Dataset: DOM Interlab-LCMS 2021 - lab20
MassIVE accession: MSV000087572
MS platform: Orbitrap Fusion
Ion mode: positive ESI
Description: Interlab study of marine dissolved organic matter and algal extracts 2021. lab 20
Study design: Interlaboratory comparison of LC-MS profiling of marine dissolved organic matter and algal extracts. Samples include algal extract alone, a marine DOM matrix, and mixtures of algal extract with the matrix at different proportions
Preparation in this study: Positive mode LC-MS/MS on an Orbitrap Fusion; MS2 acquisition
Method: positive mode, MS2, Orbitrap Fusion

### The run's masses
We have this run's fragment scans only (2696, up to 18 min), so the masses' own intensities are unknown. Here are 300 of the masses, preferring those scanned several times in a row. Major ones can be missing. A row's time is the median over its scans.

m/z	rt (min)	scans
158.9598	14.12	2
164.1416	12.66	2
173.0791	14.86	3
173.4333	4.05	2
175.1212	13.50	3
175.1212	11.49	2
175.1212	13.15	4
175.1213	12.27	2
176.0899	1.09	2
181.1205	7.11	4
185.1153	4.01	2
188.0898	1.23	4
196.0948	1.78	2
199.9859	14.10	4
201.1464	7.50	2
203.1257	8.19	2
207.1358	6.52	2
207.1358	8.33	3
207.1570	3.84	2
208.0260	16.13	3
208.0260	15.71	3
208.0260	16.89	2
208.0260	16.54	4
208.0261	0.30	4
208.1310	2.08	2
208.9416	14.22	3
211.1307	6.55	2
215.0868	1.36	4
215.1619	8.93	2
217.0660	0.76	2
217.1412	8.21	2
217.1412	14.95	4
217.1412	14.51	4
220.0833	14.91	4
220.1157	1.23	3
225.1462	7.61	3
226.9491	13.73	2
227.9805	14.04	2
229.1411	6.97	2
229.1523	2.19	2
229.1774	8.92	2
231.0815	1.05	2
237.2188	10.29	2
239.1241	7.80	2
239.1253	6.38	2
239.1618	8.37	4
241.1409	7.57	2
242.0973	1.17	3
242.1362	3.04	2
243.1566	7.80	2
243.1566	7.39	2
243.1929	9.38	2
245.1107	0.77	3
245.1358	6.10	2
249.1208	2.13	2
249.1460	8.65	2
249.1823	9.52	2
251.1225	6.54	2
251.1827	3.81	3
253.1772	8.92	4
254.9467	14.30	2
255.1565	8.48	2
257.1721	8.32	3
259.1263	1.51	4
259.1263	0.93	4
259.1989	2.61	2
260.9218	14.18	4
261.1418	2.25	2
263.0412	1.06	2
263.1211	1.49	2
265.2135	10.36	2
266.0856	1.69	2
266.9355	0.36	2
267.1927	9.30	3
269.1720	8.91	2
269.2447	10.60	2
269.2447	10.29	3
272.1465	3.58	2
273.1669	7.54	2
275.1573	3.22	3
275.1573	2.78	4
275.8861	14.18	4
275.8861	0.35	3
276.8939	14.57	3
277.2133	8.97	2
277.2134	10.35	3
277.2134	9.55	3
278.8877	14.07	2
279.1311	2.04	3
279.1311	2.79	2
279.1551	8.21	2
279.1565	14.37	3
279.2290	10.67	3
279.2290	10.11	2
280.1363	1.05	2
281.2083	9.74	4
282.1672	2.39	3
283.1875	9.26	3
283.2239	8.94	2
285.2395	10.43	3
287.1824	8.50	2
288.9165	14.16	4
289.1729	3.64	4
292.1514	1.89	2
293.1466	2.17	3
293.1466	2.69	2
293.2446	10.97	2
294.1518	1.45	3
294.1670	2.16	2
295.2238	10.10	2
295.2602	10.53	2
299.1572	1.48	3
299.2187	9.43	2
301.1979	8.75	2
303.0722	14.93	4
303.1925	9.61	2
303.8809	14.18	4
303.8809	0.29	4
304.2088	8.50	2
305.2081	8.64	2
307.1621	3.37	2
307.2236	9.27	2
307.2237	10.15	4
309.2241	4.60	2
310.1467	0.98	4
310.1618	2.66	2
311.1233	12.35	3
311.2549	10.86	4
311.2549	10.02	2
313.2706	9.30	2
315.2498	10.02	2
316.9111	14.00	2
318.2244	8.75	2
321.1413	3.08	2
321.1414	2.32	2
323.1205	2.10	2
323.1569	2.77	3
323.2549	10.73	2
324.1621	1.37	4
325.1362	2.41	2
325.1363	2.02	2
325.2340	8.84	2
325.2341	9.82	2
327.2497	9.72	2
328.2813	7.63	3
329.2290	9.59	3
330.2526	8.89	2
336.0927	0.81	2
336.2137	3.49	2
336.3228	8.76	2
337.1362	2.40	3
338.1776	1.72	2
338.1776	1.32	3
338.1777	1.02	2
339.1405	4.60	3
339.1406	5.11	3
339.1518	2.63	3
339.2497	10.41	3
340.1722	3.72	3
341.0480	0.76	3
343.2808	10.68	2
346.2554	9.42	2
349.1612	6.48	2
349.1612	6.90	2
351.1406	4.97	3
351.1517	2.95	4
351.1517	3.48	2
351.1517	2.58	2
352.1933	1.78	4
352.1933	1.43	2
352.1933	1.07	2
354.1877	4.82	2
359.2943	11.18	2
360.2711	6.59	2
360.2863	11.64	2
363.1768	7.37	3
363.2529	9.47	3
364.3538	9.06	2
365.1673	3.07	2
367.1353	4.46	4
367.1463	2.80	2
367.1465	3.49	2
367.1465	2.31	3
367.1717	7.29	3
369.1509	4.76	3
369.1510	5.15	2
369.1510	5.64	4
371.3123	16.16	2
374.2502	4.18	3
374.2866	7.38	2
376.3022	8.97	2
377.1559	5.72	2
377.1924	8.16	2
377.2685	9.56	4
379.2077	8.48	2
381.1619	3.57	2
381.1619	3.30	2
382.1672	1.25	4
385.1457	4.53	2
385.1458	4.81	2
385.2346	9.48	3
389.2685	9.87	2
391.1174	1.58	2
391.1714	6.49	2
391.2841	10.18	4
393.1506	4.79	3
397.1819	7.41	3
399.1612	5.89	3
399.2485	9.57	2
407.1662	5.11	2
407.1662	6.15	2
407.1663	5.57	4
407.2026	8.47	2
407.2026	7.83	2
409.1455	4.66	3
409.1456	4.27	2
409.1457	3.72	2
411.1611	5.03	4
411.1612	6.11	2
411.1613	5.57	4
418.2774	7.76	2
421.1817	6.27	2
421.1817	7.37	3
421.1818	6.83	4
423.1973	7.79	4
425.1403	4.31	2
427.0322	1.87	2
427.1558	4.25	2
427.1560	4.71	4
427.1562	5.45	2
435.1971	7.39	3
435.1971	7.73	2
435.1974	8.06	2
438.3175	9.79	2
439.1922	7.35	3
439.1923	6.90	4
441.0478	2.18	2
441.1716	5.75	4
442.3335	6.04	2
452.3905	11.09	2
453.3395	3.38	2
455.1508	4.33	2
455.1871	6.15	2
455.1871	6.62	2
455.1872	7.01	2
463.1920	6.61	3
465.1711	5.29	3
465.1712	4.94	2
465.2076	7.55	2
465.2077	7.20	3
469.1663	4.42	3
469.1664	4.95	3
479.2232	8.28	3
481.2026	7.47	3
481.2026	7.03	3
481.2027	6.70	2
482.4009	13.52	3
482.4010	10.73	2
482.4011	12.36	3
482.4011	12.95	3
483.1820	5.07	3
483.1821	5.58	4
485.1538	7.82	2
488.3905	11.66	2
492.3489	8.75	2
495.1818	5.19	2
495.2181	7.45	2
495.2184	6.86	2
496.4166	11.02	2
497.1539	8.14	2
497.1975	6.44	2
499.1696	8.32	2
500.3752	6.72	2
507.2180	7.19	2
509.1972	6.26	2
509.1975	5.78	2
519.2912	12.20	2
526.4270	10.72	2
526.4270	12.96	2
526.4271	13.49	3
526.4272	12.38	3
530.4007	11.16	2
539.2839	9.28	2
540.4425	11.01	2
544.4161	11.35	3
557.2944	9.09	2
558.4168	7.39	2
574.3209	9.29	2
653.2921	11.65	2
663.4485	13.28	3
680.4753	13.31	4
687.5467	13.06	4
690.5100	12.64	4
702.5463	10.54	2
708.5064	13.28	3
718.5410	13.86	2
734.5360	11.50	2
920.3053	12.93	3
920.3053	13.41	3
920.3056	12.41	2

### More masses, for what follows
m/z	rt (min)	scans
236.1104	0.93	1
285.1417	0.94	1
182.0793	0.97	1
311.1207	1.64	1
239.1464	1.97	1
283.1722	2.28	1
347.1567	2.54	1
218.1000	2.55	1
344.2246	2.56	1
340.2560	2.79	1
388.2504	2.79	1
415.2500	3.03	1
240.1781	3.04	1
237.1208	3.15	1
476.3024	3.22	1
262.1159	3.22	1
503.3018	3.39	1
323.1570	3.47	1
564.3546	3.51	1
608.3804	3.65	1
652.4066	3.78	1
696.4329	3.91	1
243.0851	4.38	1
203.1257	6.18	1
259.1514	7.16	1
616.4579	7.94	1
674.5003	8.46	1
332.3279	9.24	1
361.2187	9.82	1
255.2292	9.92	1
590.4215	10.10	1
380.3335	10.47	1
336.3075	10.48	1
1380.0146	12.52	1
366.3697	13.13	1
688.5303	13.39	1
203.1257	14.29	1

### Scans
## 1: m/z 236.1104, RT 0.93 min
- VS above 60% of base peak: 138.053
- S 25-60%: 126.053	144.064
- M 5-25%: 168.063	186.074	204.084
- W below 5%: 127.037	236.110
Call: [M+H]+ of C9H17NO6; probably Methyl 2-acetamido-2-deoxy-glucopyranoside, COC1OC(CO)C(O)C(O)C1NC(C)=O or a near isomer. Class: Organooxygen compounds.
Peak assignments: m/z 126.053 C6H8NO2+; m/z 138.053 C7H8NO2+; m/z 144.064 C6H10NO3+; m/z 168.063 C8H10NO3+; m/z 186.074 C8H12NO4+; m/z 204.084 C8H14NO5+; m/z 236.110 C9H18NO6+ precursor

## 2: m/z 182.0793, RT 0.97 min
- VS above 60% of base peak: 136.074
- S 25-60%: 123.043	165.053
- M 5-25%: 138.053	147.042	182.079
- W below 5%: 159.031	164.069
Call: Likely Tyrosine, NC(Cc1ccc(O)cc1)C(=O)O (C9H11NO3, [M+H]+).
Peak assignments: m/z 123.043 C7H7O2+; m/z 136.074 C8H10NO+ tyrosine immonium; m/z 138.053 C7H8NO2+; m/z 147.042 C9H7O2+; m/z 165.053 C9H9O3+; m/z 182.079 C9H12NO3+ precursor
Candidates for C9H11NO3 [M+H]+, with the chance of each: Tyrosine, NC(Cc1ccc(O)cc1)C(=O)O: 0.88; other: 0.12

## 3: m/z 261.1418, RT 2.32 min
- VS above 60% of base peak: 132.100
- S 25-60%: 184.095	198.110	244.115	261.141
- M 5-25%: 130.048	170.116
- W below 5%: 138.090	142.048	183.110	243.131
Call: Tentatively gamma-Glutamylleucine, CC(C)CC(NC(=O)CCC(N)C(=O)O)C(=O)O or a related isomer (C11H20N2O5, [M+H]+).
Peak assignments: m/z 130.048 C5H8NO3+; m/z 132.100 C6H14NO2+; m/z 170.116 C9H16NO2+; m/z 184.095 C9H14NO3+; m/z 198.110 C10H16NO3+; m/z 244.115 C11H18NO5+; m/z 261.141 C11H21N2O5+ precursor

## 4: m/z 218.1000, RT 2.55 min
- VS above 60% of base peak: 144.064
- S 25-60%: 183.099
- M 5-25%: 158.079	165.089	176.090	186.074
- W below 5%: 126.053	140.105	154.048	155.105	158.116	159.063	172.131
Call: Tentatively 2-(butanoylamino)pentanedioic acid, CCCC(=O)NC(CCC(=O)O)C(=O)O or a related isomer (C9H15NO5, [M+H]+).
Peak assignments: m/z 144.064 C6H10NO3+; m/z 158.079 C7H12NO3+; m/z 176.090 C7H14NO4+; m/z 186.074 C8H12NO4+

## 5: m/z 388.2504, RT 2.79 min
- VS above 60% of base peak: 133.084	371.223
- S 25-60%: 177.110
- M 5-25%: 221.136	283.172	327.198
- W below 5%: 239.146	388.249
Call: Likely Octaethylene glycol, OCCOCCOCCOCCOCCOCCOCCOCCO (C16H34O9, [M+NH4]+).
Peak assignments: m/z 133.084 C6H13O3+ (piece *CCOCCOCCO); m/z 177.110 C8H17O4+ (piece *CCOCCOCCOCCO); m/z 283.172 C12H27O7+ (piece *OCCOCCOCCOCCOCCOCCO); m/z 327.198 C14H31O8+ (piece *OCCOCCOCCOCCOCCOCCOCCO); m/z 371.223 C16H35O9+; m/z 388.249 C16H38NO9+ precursor
Candidates for C16H34O9 [M+NH4]+, with the chance of each: Octaethylene glycol, OCCOCCOCCOCCOCCOCCOCCOCCO: 0.87; other: 0.13

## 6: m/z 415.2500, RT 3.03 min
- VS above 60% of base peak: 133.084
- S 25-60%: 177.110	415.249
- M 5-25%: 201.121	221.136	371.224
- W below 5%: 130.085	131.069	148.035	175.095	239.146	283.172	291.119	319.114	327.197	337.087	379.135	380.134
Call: Likely Nonaethylene glycol, OCCOCCOCCOCCOCCOCCOCCOCCOCCO (C18H38O10, [M+H]+).
Peak assignments: m/z 133.084 C6H13O3+ (piece *CCOCCOCCO); m/z 177.110 C8H17O4+ (piece *CCOCCOCCOCCO); m/z 221.136 C10H21O5+ (piece *CCOCCOCCOCCOCCO); m/z 283.172 C12H27O7+ (piece *OCCOCCOCCOCCOCCOCCO); m/z 327.197 C14H31O8+ (piece *OCCOCCOCCOCCOCCOCCOCCO); m/z 371.224 C16H35O9+; m/z 415.249 C18H39O10+ precursor
Candidates for C18H38O10 [M+H]+, with the chance of each: Nonaethylene glycol, OCCOCCOCCOCCOCCOCCOCCOCCOCCO: 0.83; other: 0.17

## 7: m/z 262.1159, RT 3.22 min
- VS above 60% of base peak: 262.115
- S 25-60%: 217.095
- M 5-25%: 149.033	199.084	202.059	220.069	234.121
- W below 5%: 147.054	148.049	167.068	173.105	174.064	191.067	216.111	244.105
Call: Likely Imazapyr, CC(C)C1(C)NC(c2ncccc2C(=O)O)=NC1=O (C13H15N3O3, [M+H]+).
Peak assignments: m/z 148.049 C7H6N3O+; m/z 149.033 C7H5N2O2+; m/z 173.105 C11H13N2+; m/z 174.064 C9H8N3O+; m/z 199.084 C12H11N2O+; m/z 202.059 C10H8N3O2+; m/z 216.111 C12H14N3O+; m/z 217.095 C12H13N2O2+; m/z 220.069 C10H10N3O3+; m/z 234.121 C12H16N3O2+; m/z 262.115 C13H16N3O3+ precursor
Candidates for C13H15N3O3 [M+H]+, with the chance of each: Imazapyr, CC(C)C1(C)NC(c2ncccc2C(=O)O)=NC1=O: 0.86; other: 0.14

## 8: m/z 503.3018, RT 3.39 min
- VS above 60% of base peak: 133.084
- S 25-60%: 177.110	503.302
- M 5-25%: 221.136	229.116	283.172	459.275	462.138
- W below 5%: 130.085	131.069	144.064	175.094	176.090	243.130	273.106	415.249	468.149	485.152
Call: Likely undecaethylene glycol, OCCOCCOCCOCCOCCOCCOCCOCCOCCOCCOCCO (C22H46O12, [M+H]+).
Peak assignments: m/z 133.084 C6H13O3+ (piece *CCOCCOCCO); m/z 175.094 C8H15O4+; m/z 177.110 C8H17O4+ (piece *CCOCCOCCOCCO); m/z 221.136 C10H21O5+ (piece *CCOCCOCCOCCOCCO); m/z 283.172 C12H27O7+ (piece *OCCOCCOCCOCCOCCOCCO); m/z 459.275 C20H43O11+; m/z 503.302 C22H47O12+ precursor
Candidates for C22H46O12 [M+H]+, with the chance of each: undecaethylene glycol, OCCOCCOCCOCCOCCOCCOCCOCCOCCOCCOCCO: 0.85; other: 0.15

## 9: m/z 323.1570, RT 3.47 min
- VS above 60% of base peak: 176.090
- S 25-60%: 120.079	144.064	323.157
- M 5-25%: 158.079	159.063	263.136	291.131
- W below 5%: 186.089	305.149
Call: [M+H]+ of C16H22N2O5; probably COC(=O)CCC(NC(=O)C(N)Cc1ccccc1)C(=O)OC or a near isomer.
Peak assignments: m/z 120.079 C8H10N+; m/z 144.064 C6H10NO3+; m/z 158.079 C7H12NO3+; m/z 159.063 C7H11O4+; m/z 176.090 C7H14NO4+; m/z 186.089 C12H12NO+; m/z 263.136 C14H19N2O3+; m/z 291.131 C15H19N2O4+; m/z 323.157 C16H23N2O5+ precursor

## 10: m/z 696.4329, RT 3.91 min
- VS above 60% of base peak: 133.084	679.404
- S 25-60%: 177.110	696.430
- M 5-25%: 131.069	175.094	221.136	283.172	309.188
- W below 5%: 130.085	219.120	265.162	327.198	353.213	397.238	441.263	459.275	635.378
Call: Tentatively HO-PEG15-OH, OCCOCCOCCOCCOCCOCCOCCOCCOCCOCCOCCOCCOCCOCCOCCO (C30H62O16, [M+NH4]+).
Peak assignments: m/z 131.069 C6H11O3+; m/z 133.084 C6H13O3+; m/z 175.094 C8H15O4+; m/z 177.110 C8H17O4+; m/z 221.136 C10H21O5+; m/z 283.172 C12H27O7+; m/z 309.188 C14H29O7+; m/z 353.213 C16H33O8+; m/z 635.378 C28H59O15+; m/z 679.404 C30H63O16+; m/z 696.430 C30H66NO16+ precursor
Candidates for C30H62O16 [M+NH4]+, with the chance of each: HO-PEG15-OH, OCCOCCOCCOCCOCCOCCOCCOCCOCCOCCOCCOCCOCCOCCOCCO: 0.66; other: 0.34

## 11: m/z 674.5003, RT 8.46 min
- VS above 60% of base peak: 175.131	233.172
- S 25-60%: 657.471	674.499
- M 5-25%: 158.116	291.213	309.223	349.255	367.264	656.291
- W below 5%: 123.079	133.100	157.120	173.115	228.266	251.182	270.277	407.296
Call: Tentatively PPG (11), CC(O)COC(C)COC(C)COC(C)COC(C)COC(C)COC(C)COC(C)COC(C)COC(C)COC(C)CO or a related isomer (C33H68O12, [M+NH4]+).
Peak assignments: m/z 157.120 C9H17O2+; m/z 158.116 C8H16NO2+; m/z 173.115 C9H17O3+; m/z 175.131 C9H19O3+; m/z 233.172 C12H25O4+; m/z 251.182 C12H27O5+; m/z 291.213 C15H31O5+; m/z 309.223 C15H33O6+; m/z 349.255 C18H37O6+; m/z 367.264 C18H39O7+; m/z 657.471 C33H69O12+; m/z 674.499 C33H72NO12+ precursor
Candidates for C33H68O12 [M+NH4]+, with the chance of each: PPG (11), CC(O)COC(C)COC(C)COC(C)COC(C)COC(C)COC(C)COC(C)COC(C)COC(C)COC(C)CO: 0.27; other: 0.73

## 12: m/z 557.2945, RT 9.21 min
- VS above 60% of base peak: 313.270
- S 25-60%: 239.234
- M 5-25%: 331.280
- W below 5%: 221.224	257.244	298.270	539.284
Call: Tentatively the lipid SQMG 16:0 (C25H48O11S, [M+H]+).
Peak assignments: m/z 239.234 C16H31O+; m/z 257.244 C16H33O2+; m/z 313.270 C19H37O3+; m/z 331.280 C19H39O4+

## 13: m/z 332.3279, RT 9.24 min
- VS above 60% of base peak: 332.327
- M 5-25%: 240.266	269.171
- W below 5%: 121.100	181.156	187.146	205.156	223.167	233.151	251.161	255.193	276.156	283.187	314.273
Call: [M]+ of C23H42N; probably Benzyl-dimethyl-tetradecylammonium, CCCCCCCCCCCCCC[N+](C)(C)Cc1ccccc1 or a near isomer.

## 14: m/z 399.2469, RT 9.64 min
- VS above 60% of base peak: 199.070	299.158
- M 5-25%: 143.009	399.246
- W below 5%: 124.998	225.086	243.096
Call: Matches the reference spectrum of Tri(butoxyethyl)phosphate. Formula C18H39O7P, ion [M+H]+, structure CCCCOCCOP(=O)(OCCOCCCC)OCCOCCCC. Alternative with the same formula: CCCCOC(C)OP(=O)(OC(C)OCCCC)OC(C)OCCCC.
Peak assignments: m/z 124.998 C2H6O4P+; m/z 143.009 C2H8O5P+; m/z 199.070 C6H16O5P+; m/z 225.086 C8H18O5P+; m/z 243.096 C8H20O6P+; m/z 299.158 C12H28O6P+; m/z 399.246 C18H40O7P+ precursor

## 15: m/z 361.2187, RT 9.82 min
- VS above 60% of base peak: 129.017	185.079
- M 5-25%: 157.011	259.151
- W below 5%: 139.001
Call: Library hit: Tributyl citrate; C18H32O7; [M+H]+; CCCCOC(=O)CC(O)(CC(=O)OCCCC)C(=O)OCCCC. Stereochemistry is not determined.
Peak assignments: m/z 129.017 C5H5O4+; m/z 157.011 C6H5O5+; m/z 185.079 C9H13O4+; m/z 259.151 C13H23O5+

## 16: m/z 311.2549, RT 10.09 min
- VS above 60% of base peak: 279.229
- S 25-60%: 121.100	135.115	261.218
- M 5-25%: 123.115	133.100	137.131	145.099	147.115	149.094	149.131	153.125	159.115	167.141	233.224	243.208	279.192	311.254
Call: Probably FA 18:2;O methyl ester, C19H34O3, as [M+H]+.
Peak assignments: m/z 121.100 C9H13+; m/z 123.115 C9H15+; m/z 133.100 C10H13+; m/z 135.115 C10H15+; m/z 137.131 C10H17+; m/z 145.099 C11H13+; m/z 147.115 C11H15+; m/z 149.094 C10H13O+; m/z 149.131 C11H17+; m/z 153.125 C10H17O+; m/z 159.115 C12H15+; m/z 167.141 C11H19O+; m/z 233.224 C17H29+; m/z 243.208 C18H27+; m/z 261.218 C18H29O+; m/z 279.229 C18H31O2+; m/z 311.254 C19H35O3+ precursor

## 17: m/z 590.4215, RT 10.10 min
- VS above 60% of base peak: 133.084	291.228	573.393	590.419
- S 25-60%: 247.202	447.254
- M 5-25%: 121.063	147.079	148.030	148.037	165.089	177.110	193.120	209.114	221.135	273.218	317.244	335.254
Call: Tentatively CCCCCCCCCc1ccc(OCCOCCOCCOCCOCCOCCOCCOCCO)cc1 or a related isomer (C31H56O9, [M+NH4]+).
Peak assignments: m/z 121.063 C8H9O+; m/z 147.079 C10H11O+; m/z 165.089 C10H13O2+; m/z 193.120 C12H17O2+; m/z 209.114 C12H17O3+; m/z 247.202 C17H27O+; m/z 273.218 C19H29O+; m/z 291.228 C19H31O2+; m/z 317.244 C21H33O2+; m/z 447.254 C22H39O9+; m/z 573.393 C31H57O9+; m/z 590.419 C31H60NO9+ precursor
Candidates for C31H56O9 [M+NH4]+, with the chance of each: CCCCCCCCCc1ccc(OCCOCCOCCOCCOCCOCCOCCOCCO)cc1: 0.43; CCCCCCC(C)(C)c1ccc(OCCOCCOCCOCCOCCOCCOCCOCCO)cc1: 0.11; CCCCC(CCCC)c1ccc(OCCOCCOCCOCCOCCOCCOCCOCCO)cc1: 0.04; CCC(C)CCC(CC)c1ccc(OCCOCCOCCOCCOCCOCCOCCOCCO)cc1: 0.04; other: 0.38

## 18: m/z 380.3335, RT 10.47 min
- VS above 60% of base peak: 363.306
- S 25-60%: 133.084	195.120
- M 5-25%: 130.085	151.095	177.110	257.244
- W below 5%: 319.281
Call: [M+NH4]+ of C20H42O5; probably 3,6,9,12-Tetraoxatetracosan-1-ol, CCCCCCCCCCCCOCCOCCOCCOCCO or a near isomer.
Peak assignments: m/z 151.095 C6H15O4+; m/z 195.120 C8H19O5+; m/z 363.306 C20H43O5+

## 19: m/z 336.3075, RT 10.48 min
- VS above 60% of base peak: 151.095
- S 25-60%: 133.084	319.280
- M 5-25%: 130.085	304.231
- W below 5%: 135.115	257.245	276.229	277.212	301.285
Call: [M+NH4]+ of C18H38O4; probably Triethylene Glycol Monododecyl Ether, CCCCCCCCCCCCOCCOCCOCCO or a near isomer.
Peak assignments: m/z 151.095 C6H15O4+; m/z 257.245 C16H33O2+; m/z 319.280 C18H39O4+

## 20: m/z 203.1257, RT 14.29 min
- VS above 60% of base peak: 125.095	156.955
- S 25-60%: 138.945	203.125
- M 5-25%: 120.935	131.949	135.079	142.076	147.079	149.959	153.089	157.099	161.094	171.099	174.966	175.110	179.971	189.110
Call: Tentatively Sebacic acid, O=C(O)CCCCCCCCC(=O)O or a related isomer (C10H18O4, [M+H]+).

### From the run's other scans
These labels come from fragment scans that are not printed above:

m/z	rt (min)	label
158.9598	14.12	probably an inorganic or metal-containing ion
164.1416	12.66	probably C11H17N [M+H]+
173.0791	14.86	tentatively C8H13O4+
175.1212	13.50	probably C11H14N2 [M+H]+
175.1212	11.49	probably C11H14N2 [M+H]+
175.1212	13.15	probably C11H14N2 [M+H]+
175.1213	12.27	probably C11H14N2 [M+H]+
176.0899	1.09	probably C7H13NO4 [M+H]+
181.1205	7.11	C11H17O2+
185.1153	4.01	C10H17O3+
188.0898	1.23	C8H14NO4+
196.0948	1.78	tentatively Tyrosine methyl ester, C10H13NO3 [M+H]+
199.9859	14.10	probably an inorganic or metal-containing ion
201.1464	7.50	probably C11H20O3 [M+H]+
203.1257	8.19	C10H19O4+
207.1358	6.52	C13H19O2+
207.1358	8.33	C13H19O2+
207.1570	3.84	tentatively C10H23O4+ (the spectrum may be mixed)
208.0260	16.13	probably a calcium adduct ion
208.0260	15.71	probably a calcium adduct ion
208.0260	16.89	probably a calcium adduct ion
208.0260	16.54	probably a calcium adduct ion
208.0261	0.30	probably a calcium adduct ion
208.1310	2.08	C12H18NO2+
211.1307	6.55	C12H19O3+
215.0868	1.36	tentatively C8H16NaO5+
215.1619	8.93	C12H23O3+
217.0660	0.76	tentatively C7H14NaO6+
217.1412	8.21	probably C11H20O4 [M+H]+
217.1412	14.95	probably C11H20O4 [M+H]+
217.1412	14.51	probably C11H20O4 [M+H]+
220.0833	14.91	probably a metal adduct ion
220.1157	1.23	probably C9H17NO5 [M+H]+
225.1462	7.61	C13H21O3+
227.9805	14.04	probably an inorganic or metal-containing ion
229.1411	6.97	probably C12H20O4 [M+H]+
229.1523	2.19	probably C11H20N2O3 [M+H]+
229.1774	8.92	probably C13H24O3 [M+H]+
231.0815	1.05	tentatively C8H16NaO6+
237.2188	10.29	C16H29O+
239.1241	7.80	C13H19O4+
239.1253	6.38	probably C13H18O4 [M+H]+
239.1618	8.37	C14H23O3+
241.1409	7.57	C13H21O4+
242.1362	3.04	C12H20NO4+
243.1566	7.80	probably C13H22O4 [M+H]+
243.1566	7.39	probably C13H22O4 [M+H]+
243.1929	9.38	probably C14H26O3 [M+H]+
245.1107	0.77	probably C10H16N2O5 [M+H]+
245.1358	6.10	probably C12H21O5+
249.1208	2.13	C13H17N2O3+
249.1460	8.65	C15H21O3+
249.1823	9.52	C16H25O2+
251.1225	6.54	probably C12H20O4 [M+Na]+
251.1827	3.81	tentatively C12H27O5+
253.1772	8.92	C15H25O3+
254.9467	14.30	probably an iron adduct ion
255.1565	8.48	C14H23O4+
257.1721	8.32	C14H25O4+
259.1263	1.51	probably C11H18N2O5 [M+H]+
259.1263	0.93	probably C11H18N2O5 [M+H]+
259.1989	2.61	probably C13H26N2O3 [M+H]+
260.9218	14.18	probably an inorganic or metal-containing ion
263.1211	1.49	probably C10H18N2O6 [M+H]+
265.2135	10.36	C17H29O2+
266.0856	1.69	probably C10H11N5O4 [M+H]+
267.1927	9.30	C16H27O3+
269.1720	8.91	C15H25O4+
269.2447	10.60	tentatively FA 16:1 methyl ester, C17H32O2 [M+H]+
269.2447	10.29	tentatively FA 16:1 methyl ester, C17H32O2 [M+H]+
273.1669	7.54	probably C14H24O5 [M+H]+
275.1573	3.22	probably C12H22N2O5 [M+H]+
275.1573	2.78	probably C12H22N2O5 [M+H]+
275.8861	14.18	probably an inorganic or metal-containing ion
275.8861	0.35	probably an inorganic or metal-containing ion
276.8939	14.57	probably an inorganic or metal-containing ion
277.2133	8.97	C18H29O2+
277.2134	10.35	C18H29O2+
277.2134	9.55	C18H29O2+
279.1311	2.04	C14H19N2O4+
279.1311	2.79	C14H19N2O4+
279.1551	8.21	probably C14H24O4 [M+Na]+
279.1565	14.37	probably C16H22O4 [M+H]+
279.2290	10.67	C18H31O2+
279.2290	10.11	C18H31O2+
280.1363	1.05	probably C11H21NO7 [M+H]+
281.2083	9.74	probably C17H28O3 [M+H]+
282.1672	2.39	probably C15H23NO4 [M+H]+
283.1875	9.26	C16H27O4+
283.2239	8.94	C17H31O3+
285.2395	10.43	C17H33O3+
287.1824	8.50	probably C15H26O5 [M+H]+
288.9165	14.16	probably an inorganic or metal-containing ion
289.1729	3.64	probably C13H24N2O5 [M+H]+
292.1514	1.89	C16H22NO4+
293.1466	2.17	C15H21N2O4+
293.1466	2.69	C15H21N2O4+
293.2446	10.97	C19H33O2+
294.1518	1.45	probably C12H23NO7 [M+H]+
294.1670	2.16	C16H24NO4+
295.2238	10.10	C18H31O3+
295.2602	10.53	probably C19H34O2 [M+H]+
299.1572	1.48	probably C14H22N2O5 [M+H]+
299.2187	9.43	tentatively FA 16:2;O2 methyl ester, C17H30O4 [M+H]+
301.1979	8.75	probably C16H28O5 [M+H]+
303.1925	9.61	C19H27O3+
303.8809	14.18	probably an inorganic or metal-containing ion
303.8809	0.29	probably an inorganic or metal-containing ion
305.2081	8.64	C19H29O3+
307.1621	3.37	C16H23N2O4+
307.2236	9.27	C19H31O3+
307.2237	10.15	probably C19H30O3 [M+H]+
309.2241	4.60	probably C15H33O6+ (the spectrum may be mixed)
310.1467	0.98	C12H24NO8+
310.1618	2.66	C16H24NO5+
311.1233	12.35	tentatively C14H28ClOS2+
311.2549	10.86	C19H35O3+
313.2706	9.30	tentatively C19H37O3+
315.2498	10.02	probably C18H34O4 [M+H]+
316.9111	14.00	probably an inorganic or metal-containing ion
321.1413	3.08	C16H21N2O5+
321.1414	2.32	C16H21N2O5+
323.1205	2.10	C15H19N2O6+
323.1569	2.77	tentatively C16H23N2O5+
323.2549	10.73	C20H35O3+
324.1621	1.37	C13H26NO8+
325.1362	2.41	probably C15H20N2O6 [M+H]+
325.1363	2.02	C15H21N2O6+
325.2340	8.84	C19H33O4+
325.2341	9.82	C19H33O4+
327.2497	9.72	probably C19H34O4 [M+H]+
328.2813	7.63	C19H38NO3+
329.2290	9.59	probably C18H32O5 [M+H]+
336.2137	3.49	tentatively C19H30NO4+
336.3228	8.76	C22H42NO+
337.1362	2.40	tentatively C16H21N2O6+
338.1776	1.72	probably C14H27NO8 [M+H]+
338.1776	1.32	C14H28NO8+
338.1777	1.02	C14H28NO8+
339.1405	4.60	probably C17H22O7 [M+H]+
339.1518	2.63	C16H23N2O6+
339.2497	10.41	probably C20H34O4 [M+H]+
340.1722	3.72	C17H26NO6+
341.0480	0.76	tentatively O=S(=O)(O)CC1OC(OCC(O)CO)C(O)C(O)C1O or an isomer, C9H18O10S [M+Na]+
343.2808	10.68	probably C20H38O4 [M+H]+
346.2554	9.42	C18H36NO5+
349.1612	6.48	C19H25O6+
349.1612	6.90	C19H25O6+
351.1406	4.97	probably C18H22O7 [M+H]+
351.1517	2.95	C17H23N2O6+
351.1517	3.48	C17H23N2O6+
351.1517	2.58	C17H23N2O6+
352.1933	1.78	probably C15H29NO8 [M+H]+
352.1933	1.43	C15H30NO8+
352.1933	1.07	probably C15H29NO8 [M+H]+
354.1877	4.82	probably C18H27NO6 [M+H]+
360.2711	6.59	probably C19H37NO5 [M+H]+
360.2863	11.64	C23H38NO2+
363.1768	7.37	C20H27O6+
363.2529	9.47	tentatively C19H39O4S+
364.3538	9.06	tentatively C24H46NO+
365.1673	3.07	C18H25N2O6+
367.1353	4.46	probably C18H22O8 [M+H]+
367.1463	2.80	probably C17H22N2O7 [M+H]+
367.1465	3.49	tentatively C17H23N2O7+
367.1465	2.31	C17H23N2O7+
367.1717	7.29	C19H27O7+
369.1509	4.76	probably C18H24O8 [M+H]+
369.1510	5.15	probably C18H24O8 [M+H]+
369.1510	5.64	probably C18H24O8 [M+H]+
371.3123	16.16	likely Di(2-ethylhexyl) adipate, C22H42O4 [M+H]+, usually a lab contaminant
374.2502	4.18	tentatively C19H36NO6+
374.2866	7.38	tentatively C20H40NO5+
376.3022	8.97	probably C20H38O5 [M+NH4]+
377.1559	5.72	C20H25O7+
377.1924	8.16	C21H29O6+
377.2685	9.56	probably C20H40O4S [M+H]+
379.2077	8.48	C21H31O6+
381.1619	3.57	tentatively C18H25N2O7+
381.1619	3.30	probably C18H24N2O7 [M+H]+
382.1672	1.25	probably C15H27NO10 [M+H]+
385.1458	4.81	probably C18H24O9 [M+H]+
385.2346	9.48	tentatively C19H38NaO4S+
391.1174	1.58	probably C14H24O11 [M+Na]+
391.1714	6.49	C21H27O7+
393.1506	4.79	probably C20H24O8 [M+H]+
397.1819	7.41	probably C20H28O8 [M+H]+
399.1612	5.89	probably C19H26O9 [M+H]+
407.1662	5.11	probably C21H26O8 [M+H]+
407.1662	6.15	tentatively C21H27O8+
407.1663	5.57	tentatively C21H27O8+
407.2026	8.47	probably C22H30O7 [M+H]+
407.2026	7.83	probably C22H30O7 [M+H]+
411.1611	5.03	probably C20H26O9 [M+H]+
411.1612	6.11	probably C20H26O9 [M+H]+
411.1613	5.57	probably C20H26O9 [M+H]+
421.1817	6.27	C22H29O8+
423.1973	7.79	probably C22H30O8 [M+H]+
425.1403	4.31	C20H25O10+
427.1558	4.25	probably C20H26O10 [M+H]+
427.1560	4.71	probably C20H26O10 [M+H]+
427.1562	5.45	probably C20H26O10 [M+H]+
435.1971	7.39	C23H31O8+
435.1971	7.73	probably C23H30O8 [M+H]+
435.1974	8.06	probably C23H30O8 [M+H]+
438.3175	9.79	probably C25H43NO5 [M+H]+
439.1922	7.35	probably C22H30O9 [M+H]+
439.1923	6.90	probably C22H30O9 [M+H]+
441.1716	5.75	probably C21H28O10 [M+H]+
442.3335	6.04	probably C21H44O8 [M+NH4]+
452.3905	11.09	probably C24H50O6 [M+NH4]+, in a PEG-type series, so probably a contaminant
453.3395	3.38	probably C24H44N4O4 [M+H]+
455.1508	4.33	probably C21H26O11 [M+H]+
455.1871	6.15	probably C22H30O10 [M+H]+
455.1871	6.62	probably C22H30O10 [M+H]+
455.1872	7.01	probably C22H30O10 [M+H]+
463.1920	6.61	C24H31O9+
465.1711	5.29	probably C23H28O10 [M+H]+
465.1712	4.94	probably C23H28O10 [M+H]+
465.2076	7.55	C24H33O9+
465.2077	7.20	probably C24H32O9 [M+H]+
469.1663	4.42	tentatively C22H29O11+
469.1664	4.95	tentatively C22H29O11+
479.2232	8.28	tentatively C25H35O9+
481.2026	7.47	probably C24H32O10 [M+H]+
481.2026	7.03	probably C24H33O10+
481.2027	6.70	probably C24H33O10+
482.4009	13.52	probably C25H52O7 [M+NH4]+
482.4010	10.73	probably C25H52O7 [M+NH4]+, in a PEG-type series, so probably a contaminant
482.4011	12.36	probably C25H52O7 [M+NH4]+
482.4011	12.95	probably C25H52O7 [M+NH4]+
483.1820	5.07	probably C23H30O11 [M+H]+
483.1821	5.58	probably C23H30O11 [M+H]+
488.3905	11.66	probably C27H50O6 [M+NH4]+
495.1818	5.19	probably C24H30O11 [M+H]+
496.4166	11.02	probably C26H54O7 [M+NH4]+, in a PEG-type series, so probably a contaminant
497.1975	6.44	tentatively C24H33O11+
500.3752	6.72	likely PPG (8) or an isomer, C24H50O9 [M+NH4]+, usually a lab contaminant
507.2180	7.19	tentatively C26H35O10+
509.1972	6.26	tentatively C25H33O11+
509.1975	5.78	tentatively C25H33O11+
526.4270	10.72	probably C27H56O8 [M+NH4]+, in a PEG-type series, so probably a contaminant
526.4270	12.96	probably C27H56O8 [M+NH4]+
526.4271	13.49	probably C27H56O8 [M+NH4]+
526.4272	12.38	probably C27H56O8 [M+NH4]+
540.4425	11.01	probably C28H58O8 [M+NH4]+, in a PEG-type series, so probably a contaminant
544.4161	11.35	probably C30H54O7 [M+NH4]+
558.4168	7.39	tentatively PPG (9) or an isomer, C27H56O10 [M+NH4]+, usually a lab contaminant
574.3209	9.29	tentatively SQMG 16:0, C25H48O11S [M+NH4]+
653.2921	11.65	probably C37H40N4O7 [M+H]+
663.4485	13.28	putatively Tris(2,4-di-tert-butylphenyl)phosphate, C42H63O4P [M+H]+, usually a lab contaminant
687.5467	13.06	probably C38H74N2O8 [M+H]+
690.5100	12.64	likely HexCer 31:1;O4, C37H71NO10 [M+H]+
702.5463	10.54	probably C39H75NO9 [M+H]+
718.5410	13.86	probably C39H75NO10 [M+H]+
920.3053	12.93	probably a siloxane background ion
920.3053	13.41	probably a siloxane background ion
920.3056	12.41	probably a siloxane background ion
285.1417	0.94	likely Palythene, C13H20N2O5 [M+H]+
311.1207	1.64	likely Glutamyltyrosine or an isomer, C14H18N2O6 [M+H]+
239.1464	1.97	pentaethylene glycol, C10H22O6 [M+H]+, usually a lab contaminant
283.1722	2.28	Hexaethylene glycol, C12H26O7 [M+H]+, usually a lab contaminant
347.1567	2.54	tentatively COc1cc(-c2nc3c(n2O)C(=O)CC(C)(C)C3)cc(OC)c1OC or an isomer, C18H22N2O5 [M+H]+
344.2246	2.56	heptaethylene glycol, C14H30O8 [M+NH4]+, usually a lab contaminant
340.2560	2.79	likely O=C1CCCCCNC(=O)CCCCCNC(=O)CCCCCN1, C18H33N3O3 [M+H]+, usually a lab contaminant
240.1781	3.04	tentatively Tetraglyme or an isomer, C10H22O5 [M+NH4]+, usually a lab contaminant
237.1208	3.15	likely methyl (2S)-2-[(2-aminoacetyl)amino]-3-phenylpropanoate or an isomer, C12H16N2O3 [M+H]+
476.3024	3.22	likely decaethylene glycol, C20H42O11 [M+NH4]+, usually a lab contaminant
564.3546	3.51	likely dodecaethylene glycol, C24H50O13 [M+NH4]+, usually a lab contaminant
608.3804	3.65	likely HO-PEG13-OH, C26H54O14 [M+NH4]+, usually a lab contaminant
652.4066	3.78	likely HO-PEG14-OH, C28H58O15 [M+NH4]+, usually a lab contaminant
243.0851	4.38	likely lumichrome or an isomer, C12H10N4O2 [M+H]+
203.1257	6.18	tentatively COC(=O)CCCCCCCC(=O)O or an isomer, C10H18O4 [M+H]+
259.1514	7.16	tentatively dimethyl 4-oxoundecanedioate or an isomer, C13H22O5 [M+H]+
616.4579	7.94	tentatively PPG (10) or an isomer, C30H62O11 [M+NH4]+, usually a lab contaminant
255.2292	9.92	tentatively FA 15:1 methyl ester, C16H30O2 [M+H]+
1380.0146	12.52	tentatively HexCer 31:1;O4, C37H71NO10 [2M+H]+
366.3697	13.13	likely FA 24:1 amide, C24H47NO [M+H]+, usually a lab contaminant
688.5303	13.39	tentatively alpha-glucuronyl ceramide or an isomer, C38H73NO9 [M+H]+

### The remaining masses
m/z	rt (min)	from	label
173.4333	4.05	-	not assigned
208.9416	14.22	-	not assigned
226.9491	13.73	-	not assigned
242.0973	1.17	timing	probably [M+Na]+ of the molecule that gives 220.1157 (C9H17NO5)
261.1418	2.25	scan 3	tentatively gamma-Glutamylleucine or an isomer, C11H20N2O5 [M+H]+
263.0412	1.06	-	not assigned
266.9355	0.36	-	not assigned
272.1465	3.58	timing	probably [M+H-NH3]+ of the molecule that gives 289.1729 (C13H24N2O5)
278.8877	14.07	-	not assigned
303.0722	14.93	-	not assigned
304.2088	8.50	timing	probably [M+NH4]+ of the molecule that gives 287.1824 (C15H26O5)
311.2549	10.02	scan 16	likely FA 18:2;O methyl ester, C19H34O3 [M+H]+
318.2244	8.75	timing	probably [M+NH4]+ of the molecule that gives 301.1979 (C16H28O5)
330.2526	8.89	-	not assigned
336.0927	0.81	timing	probably [M+NH4]+ of the molecule that gives 341.0480 (tentatively O=S(=O)(O)CC1OC(OCC(O)CO)C(O)C(O)C1O or an isomer)
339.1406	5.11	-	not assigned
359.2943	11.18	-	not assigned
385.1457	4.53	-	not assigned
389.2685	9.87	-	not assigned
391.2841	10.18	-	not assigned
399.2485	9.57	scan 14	putatively Tri(butoxyethyl)phosphate or an isomer, C18H39O7P [M+H]+, usually a lab contaminant
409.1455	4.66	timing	probably [M+H-H2O]+ of the molecule that gives 427.1560 (C20H26O10)
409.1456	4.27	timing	probably [M+H-H2O]+ of the molecule that gives 427.1558 (C20H26O10)
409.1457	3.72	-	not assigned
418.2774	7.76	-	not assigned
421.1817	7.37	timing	probably [M+H-H2O]+ of the molecule that gives 439.1922 (C22H30O9)
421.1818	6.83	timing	probably [M+H-H2O]+ of the molecule that gives 439.1923 (C22H30O9)
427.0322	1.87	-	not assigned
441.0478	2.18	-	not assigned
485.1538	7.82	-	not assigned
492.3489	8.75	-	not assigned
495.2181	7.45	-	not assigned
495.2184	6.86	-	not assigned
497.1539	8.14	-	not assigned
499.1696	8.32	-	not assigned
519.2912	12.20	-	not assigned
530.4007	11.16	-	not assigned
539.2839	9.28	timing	probably [M+H-H2O]+ of the molecule that gives 574.3209 (tentatively SQMG 16:0)
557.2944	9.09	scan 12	tentatively SQMG 16:0, C25H48O11S [M+H]+
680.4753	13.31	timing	probably [M+NH4]+ of the molecule that gives 663.4485 (putatively Tris(2,4-di-tert-butylphenyl)phosphate), usually a lab contaminant
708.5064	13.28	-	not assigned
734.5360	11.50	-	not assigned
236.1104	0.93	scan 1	likely Methyl 2-acetamido-2-deoxy-glucopyranoside or an isomer, C9H17NO6 [M+H]+
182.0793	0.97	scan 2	likely Tyrosine, C9H11NO3 [M+H]+
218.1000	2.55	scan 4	tentatively 2-(butanoylamino)pentanedioic acid or an isomer, C9H15NO5 [M+H]+
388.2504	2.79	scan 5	likely Octaethylene glycol, C16H34O9 [M+NH4]+, usually a lab contaminant
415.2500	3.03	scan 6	likely Nonaethylene glycol, C18H38O10 [M+H]+, usually a lab contaminant
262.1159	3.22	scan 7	likely Imazapyr, C13H15N3O3 [M+H]+
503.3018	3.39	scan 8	likely undecaethylene glycol, C22H46O12 [M+H]+, usually a lab contaminant
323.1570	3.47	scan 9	likely COC(=O)CCC(NC(=O)C(N)Cc1ccccc1)C(=O)OC or an isomer, C16H22N2O5 [M+H]+
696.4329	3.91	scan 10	tentatively HO-PEG15-OH, C30H62O16 [M+NH4]+, usually a lab contaminant
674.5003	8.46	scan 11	tentatively PPG (11) or an isomer, C33H68O12 [M+NH4]+, usually a lab contaminant
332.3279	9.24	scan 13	likely Benzyl-dimethyl-tetradecylammonium or an isomer, C23H42N [M]+, usually a lab contaminant
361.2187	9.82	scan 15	putatively Tributyl citrate, C18H32O7 [M+H]+, usually a lab contaminant
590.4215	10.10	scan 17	tentatively CCCCCCCCCc1ccc(OCCOCCOCCOCCOCCOCCOCCOCCO)cc1 or an isomer, C31H56O9 [M+NH4]+, usually a lab contaminant
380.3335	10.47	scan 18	likely 3,6,9,12-Tetraoxatetracosan-1-ol or an isomer, C20H42O5 [M+NH4]+, usually a lab contaminant
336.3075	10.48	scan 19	likely Triethylene Glycol Monododecyl Ether or an isomer, C18H38O4 [M+NH4]+, usually a lab contaminant
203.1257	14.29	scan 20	tentatively Sebacic acid or an isomer, C10H18O4 [M+H]+

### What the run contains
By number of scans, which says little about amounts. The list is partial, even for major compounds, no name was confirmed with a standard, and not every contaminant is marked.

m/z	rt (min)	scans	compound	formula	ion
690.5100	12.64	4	likely HexCer 31:1;O4	C37H71NO10	[M+H]+
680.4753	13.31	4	putatively Tris(2,4-di-tert-butylphenyl)phosphate, usually a lab contaminant	C42H63O4P	probably [M+NH4]+
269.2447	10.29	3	tentatively FA 16:1 methyl ester	C17H32O2	[M+H]+
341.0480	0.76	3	tentatively O=S(=O)(O)CC1OC(OCC(O)CO)C(O)C(O)C1O or an isomer	C9H18O10S	[M+Na]+
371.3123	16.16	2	likely Di(2-ethylhexyl) adipate, usually a lab contaminant	C22H42O4	[M+H]+
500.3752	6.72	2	likely PPG (8) or an isomer, usually a lab contaminant	C24H50O9	[M+NH4]+
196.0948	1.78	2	tentatively Tyrosine methyl ester	C10H13NO3	[M+H]+
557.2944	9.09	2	tentatively SQMG 16:0	C25H48O11S	[M+H]+
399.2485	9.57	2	putatively Tri(butoxyethyl)phosphate or an isomer, usually a lab contaminant	C18H39O7P	[M+H]+
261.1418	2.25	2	tentatively gamma-Glutamylleucine or an isomer	C11H20N2O5	[M+H]+
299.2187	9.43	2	tentatively FA 16:2;O2 methyl ester	C17H30O4	[M+H]+
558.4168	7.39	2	tentatively PPG (9) or an isomer, usually a lab contaminant	C27H56O10	[M+NH4]+
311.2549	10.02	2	likely FA 18:2;O methyl ester	C19H34O3	[M+H]+
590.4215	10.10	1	tentatively CCCCCCCCCc1ccc(OCCOCCOCCOCCOCCOCCOCCOCCO)cc1 or an isomer, usually a lab contaminant	C31H56O9	[M+NH4]+
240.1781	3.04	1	tentatively Tetraglyme or an isomer, usually a lab contaminant	C10H22O5	[M+NH4]+
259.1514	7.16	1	tentatively dimethyl 4-oxoundecanedioate or an isomer	C13H22O5	[M+H]+
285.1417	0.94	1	likely Palythene	C13H20N2O5	[M+H]+
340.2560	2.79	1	likely O=C1CCCCCNC(=O)CCCCCNC(=O)CCCCCN1, usually a lab contaminant	C18H33N3O3	[M+H]+
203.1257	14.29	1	tentatively Sebacic acid or an isomer	C10H18O4	[M+H]+
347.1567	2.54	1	tentatively COc1cc(-c2nc3c(n2O)C(=O)CC(C)(C)C3)cc(OC)c1OC or an isomer	C18H22N2O5	[M+H]+
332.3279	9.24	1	likely Benzyl-dimethyl-tetradecylammonium or an isomer, usually a lab contaminant	C23H42N	[M]+
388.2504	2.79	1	likely Octaethylene glycol, usually a lab contaminant	C16H34O9	[M+NH4]+
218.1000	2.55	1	tentatively 2-(butanoylamino)pentanedioic acid or an isomer	C9H15NO5	[M+H]+
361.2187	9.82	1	putatively Tributyl citrate, usually a lab contaminant	C18H32O7	[M+H]+
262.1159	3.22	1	likely Imazapyr	C13H15N3O3	[M+H]+
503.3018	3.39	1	likely undecaethylene glycol, usually a lab contaminant	C22H46O12	[M+H]+
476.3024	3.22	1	likely decaethylene glycol, usually a lab contaminant	C20H42O11	[M+NH4]+
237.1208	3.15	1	likely methyl (2S)-2-[(2-aminoacetyl)amino]-3-phenylpropanoate or an isomer	C12H16N2O3	[M+H]+
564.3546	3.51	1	likely dodecaethylene glycol, usually a lab contaminant	C24H50O13	[M+NH4]+
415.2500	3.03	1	likely Nonaethylene glycol, usually a lab contaminant	C18H38O10	[M+H]+
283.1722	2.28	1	Hexaethylene glycol, usually a lab contaminant	C12H26O7	[M+H]+
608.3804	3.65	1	likely HO-PEG13-OH, usually a lab contaminant	C26H54O14	[M+NH4]+
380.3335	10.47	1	likely 3,6,9,12-Tetraoxatetracosan-1-ol or an isomer, usually a lab contaminant	C20H42O5	[M+NH4]+
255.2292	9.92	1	tentatively FA 15:1 methyl ester	C16H30O2	[M+H]+
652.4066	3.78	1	likely HO-PEG14-OH, usually a lab contaminant	C28H58O15	[M+NH4]+
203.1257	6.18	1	tentatively COC(=O)CCCCCCCC(=O)O or an isomer	C10H18O4	[M+H]+
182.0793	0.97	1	likely Tyrosine	C9H11NO3	[M+H]+
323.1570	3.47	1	likely COC(=O)CCC(NC(=O)C(N)Cc1ccccc1)C(=O)OC or an isomer	C16H22N2O5	[M+H]+
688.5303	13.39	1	tentatively alpha-glucuronyl ceramide or an isomer	C38H73NO9	[M+H]+
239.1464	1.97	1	pentaethylene glycol, usually a lab contaminant	C10H22O6	[M+H]+
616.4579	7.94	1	tentatively PPG (10) or an isomer, usually a lab contaminant	C30H62O11	[M+NH4]+
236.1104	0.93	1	likely Methyl 2-acetamido-2-deoxy-glucopyranoside or an isomer	C9H17NO6	[M+H]+
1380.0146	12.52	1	tentatively HexCer 31:1;O4	C37H71NO10	[2M+H]+
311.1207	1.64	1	likely Glutamyltyrosine or an isomer	C14H18N2O6	[M+H]+
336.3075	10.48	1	likely Triethylene Glycol Monododecyl Ether or an isomer, usually a lab contaminant	C18H38O4	[M+NH4]+
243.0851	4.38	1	likely lumichrome or an isomer	C12H10N4O2	[M+H]+
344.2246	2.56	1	heptaethylene glycol, usually a lab contaminant	C14H30O8	[M+NH4]+
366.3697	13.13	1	likely FA 24:1 amide, usually a lab contaminant	C24H47NO	[M+H]+
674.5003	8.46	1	tentatively PPG (11) or an isomer, usually a lab contaminant	C33H68O12	[M+NH4]+
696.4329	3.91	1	tentatively HO-PEG15-OH, usually a lab contaminant	C30H62O16	[M+NH4]+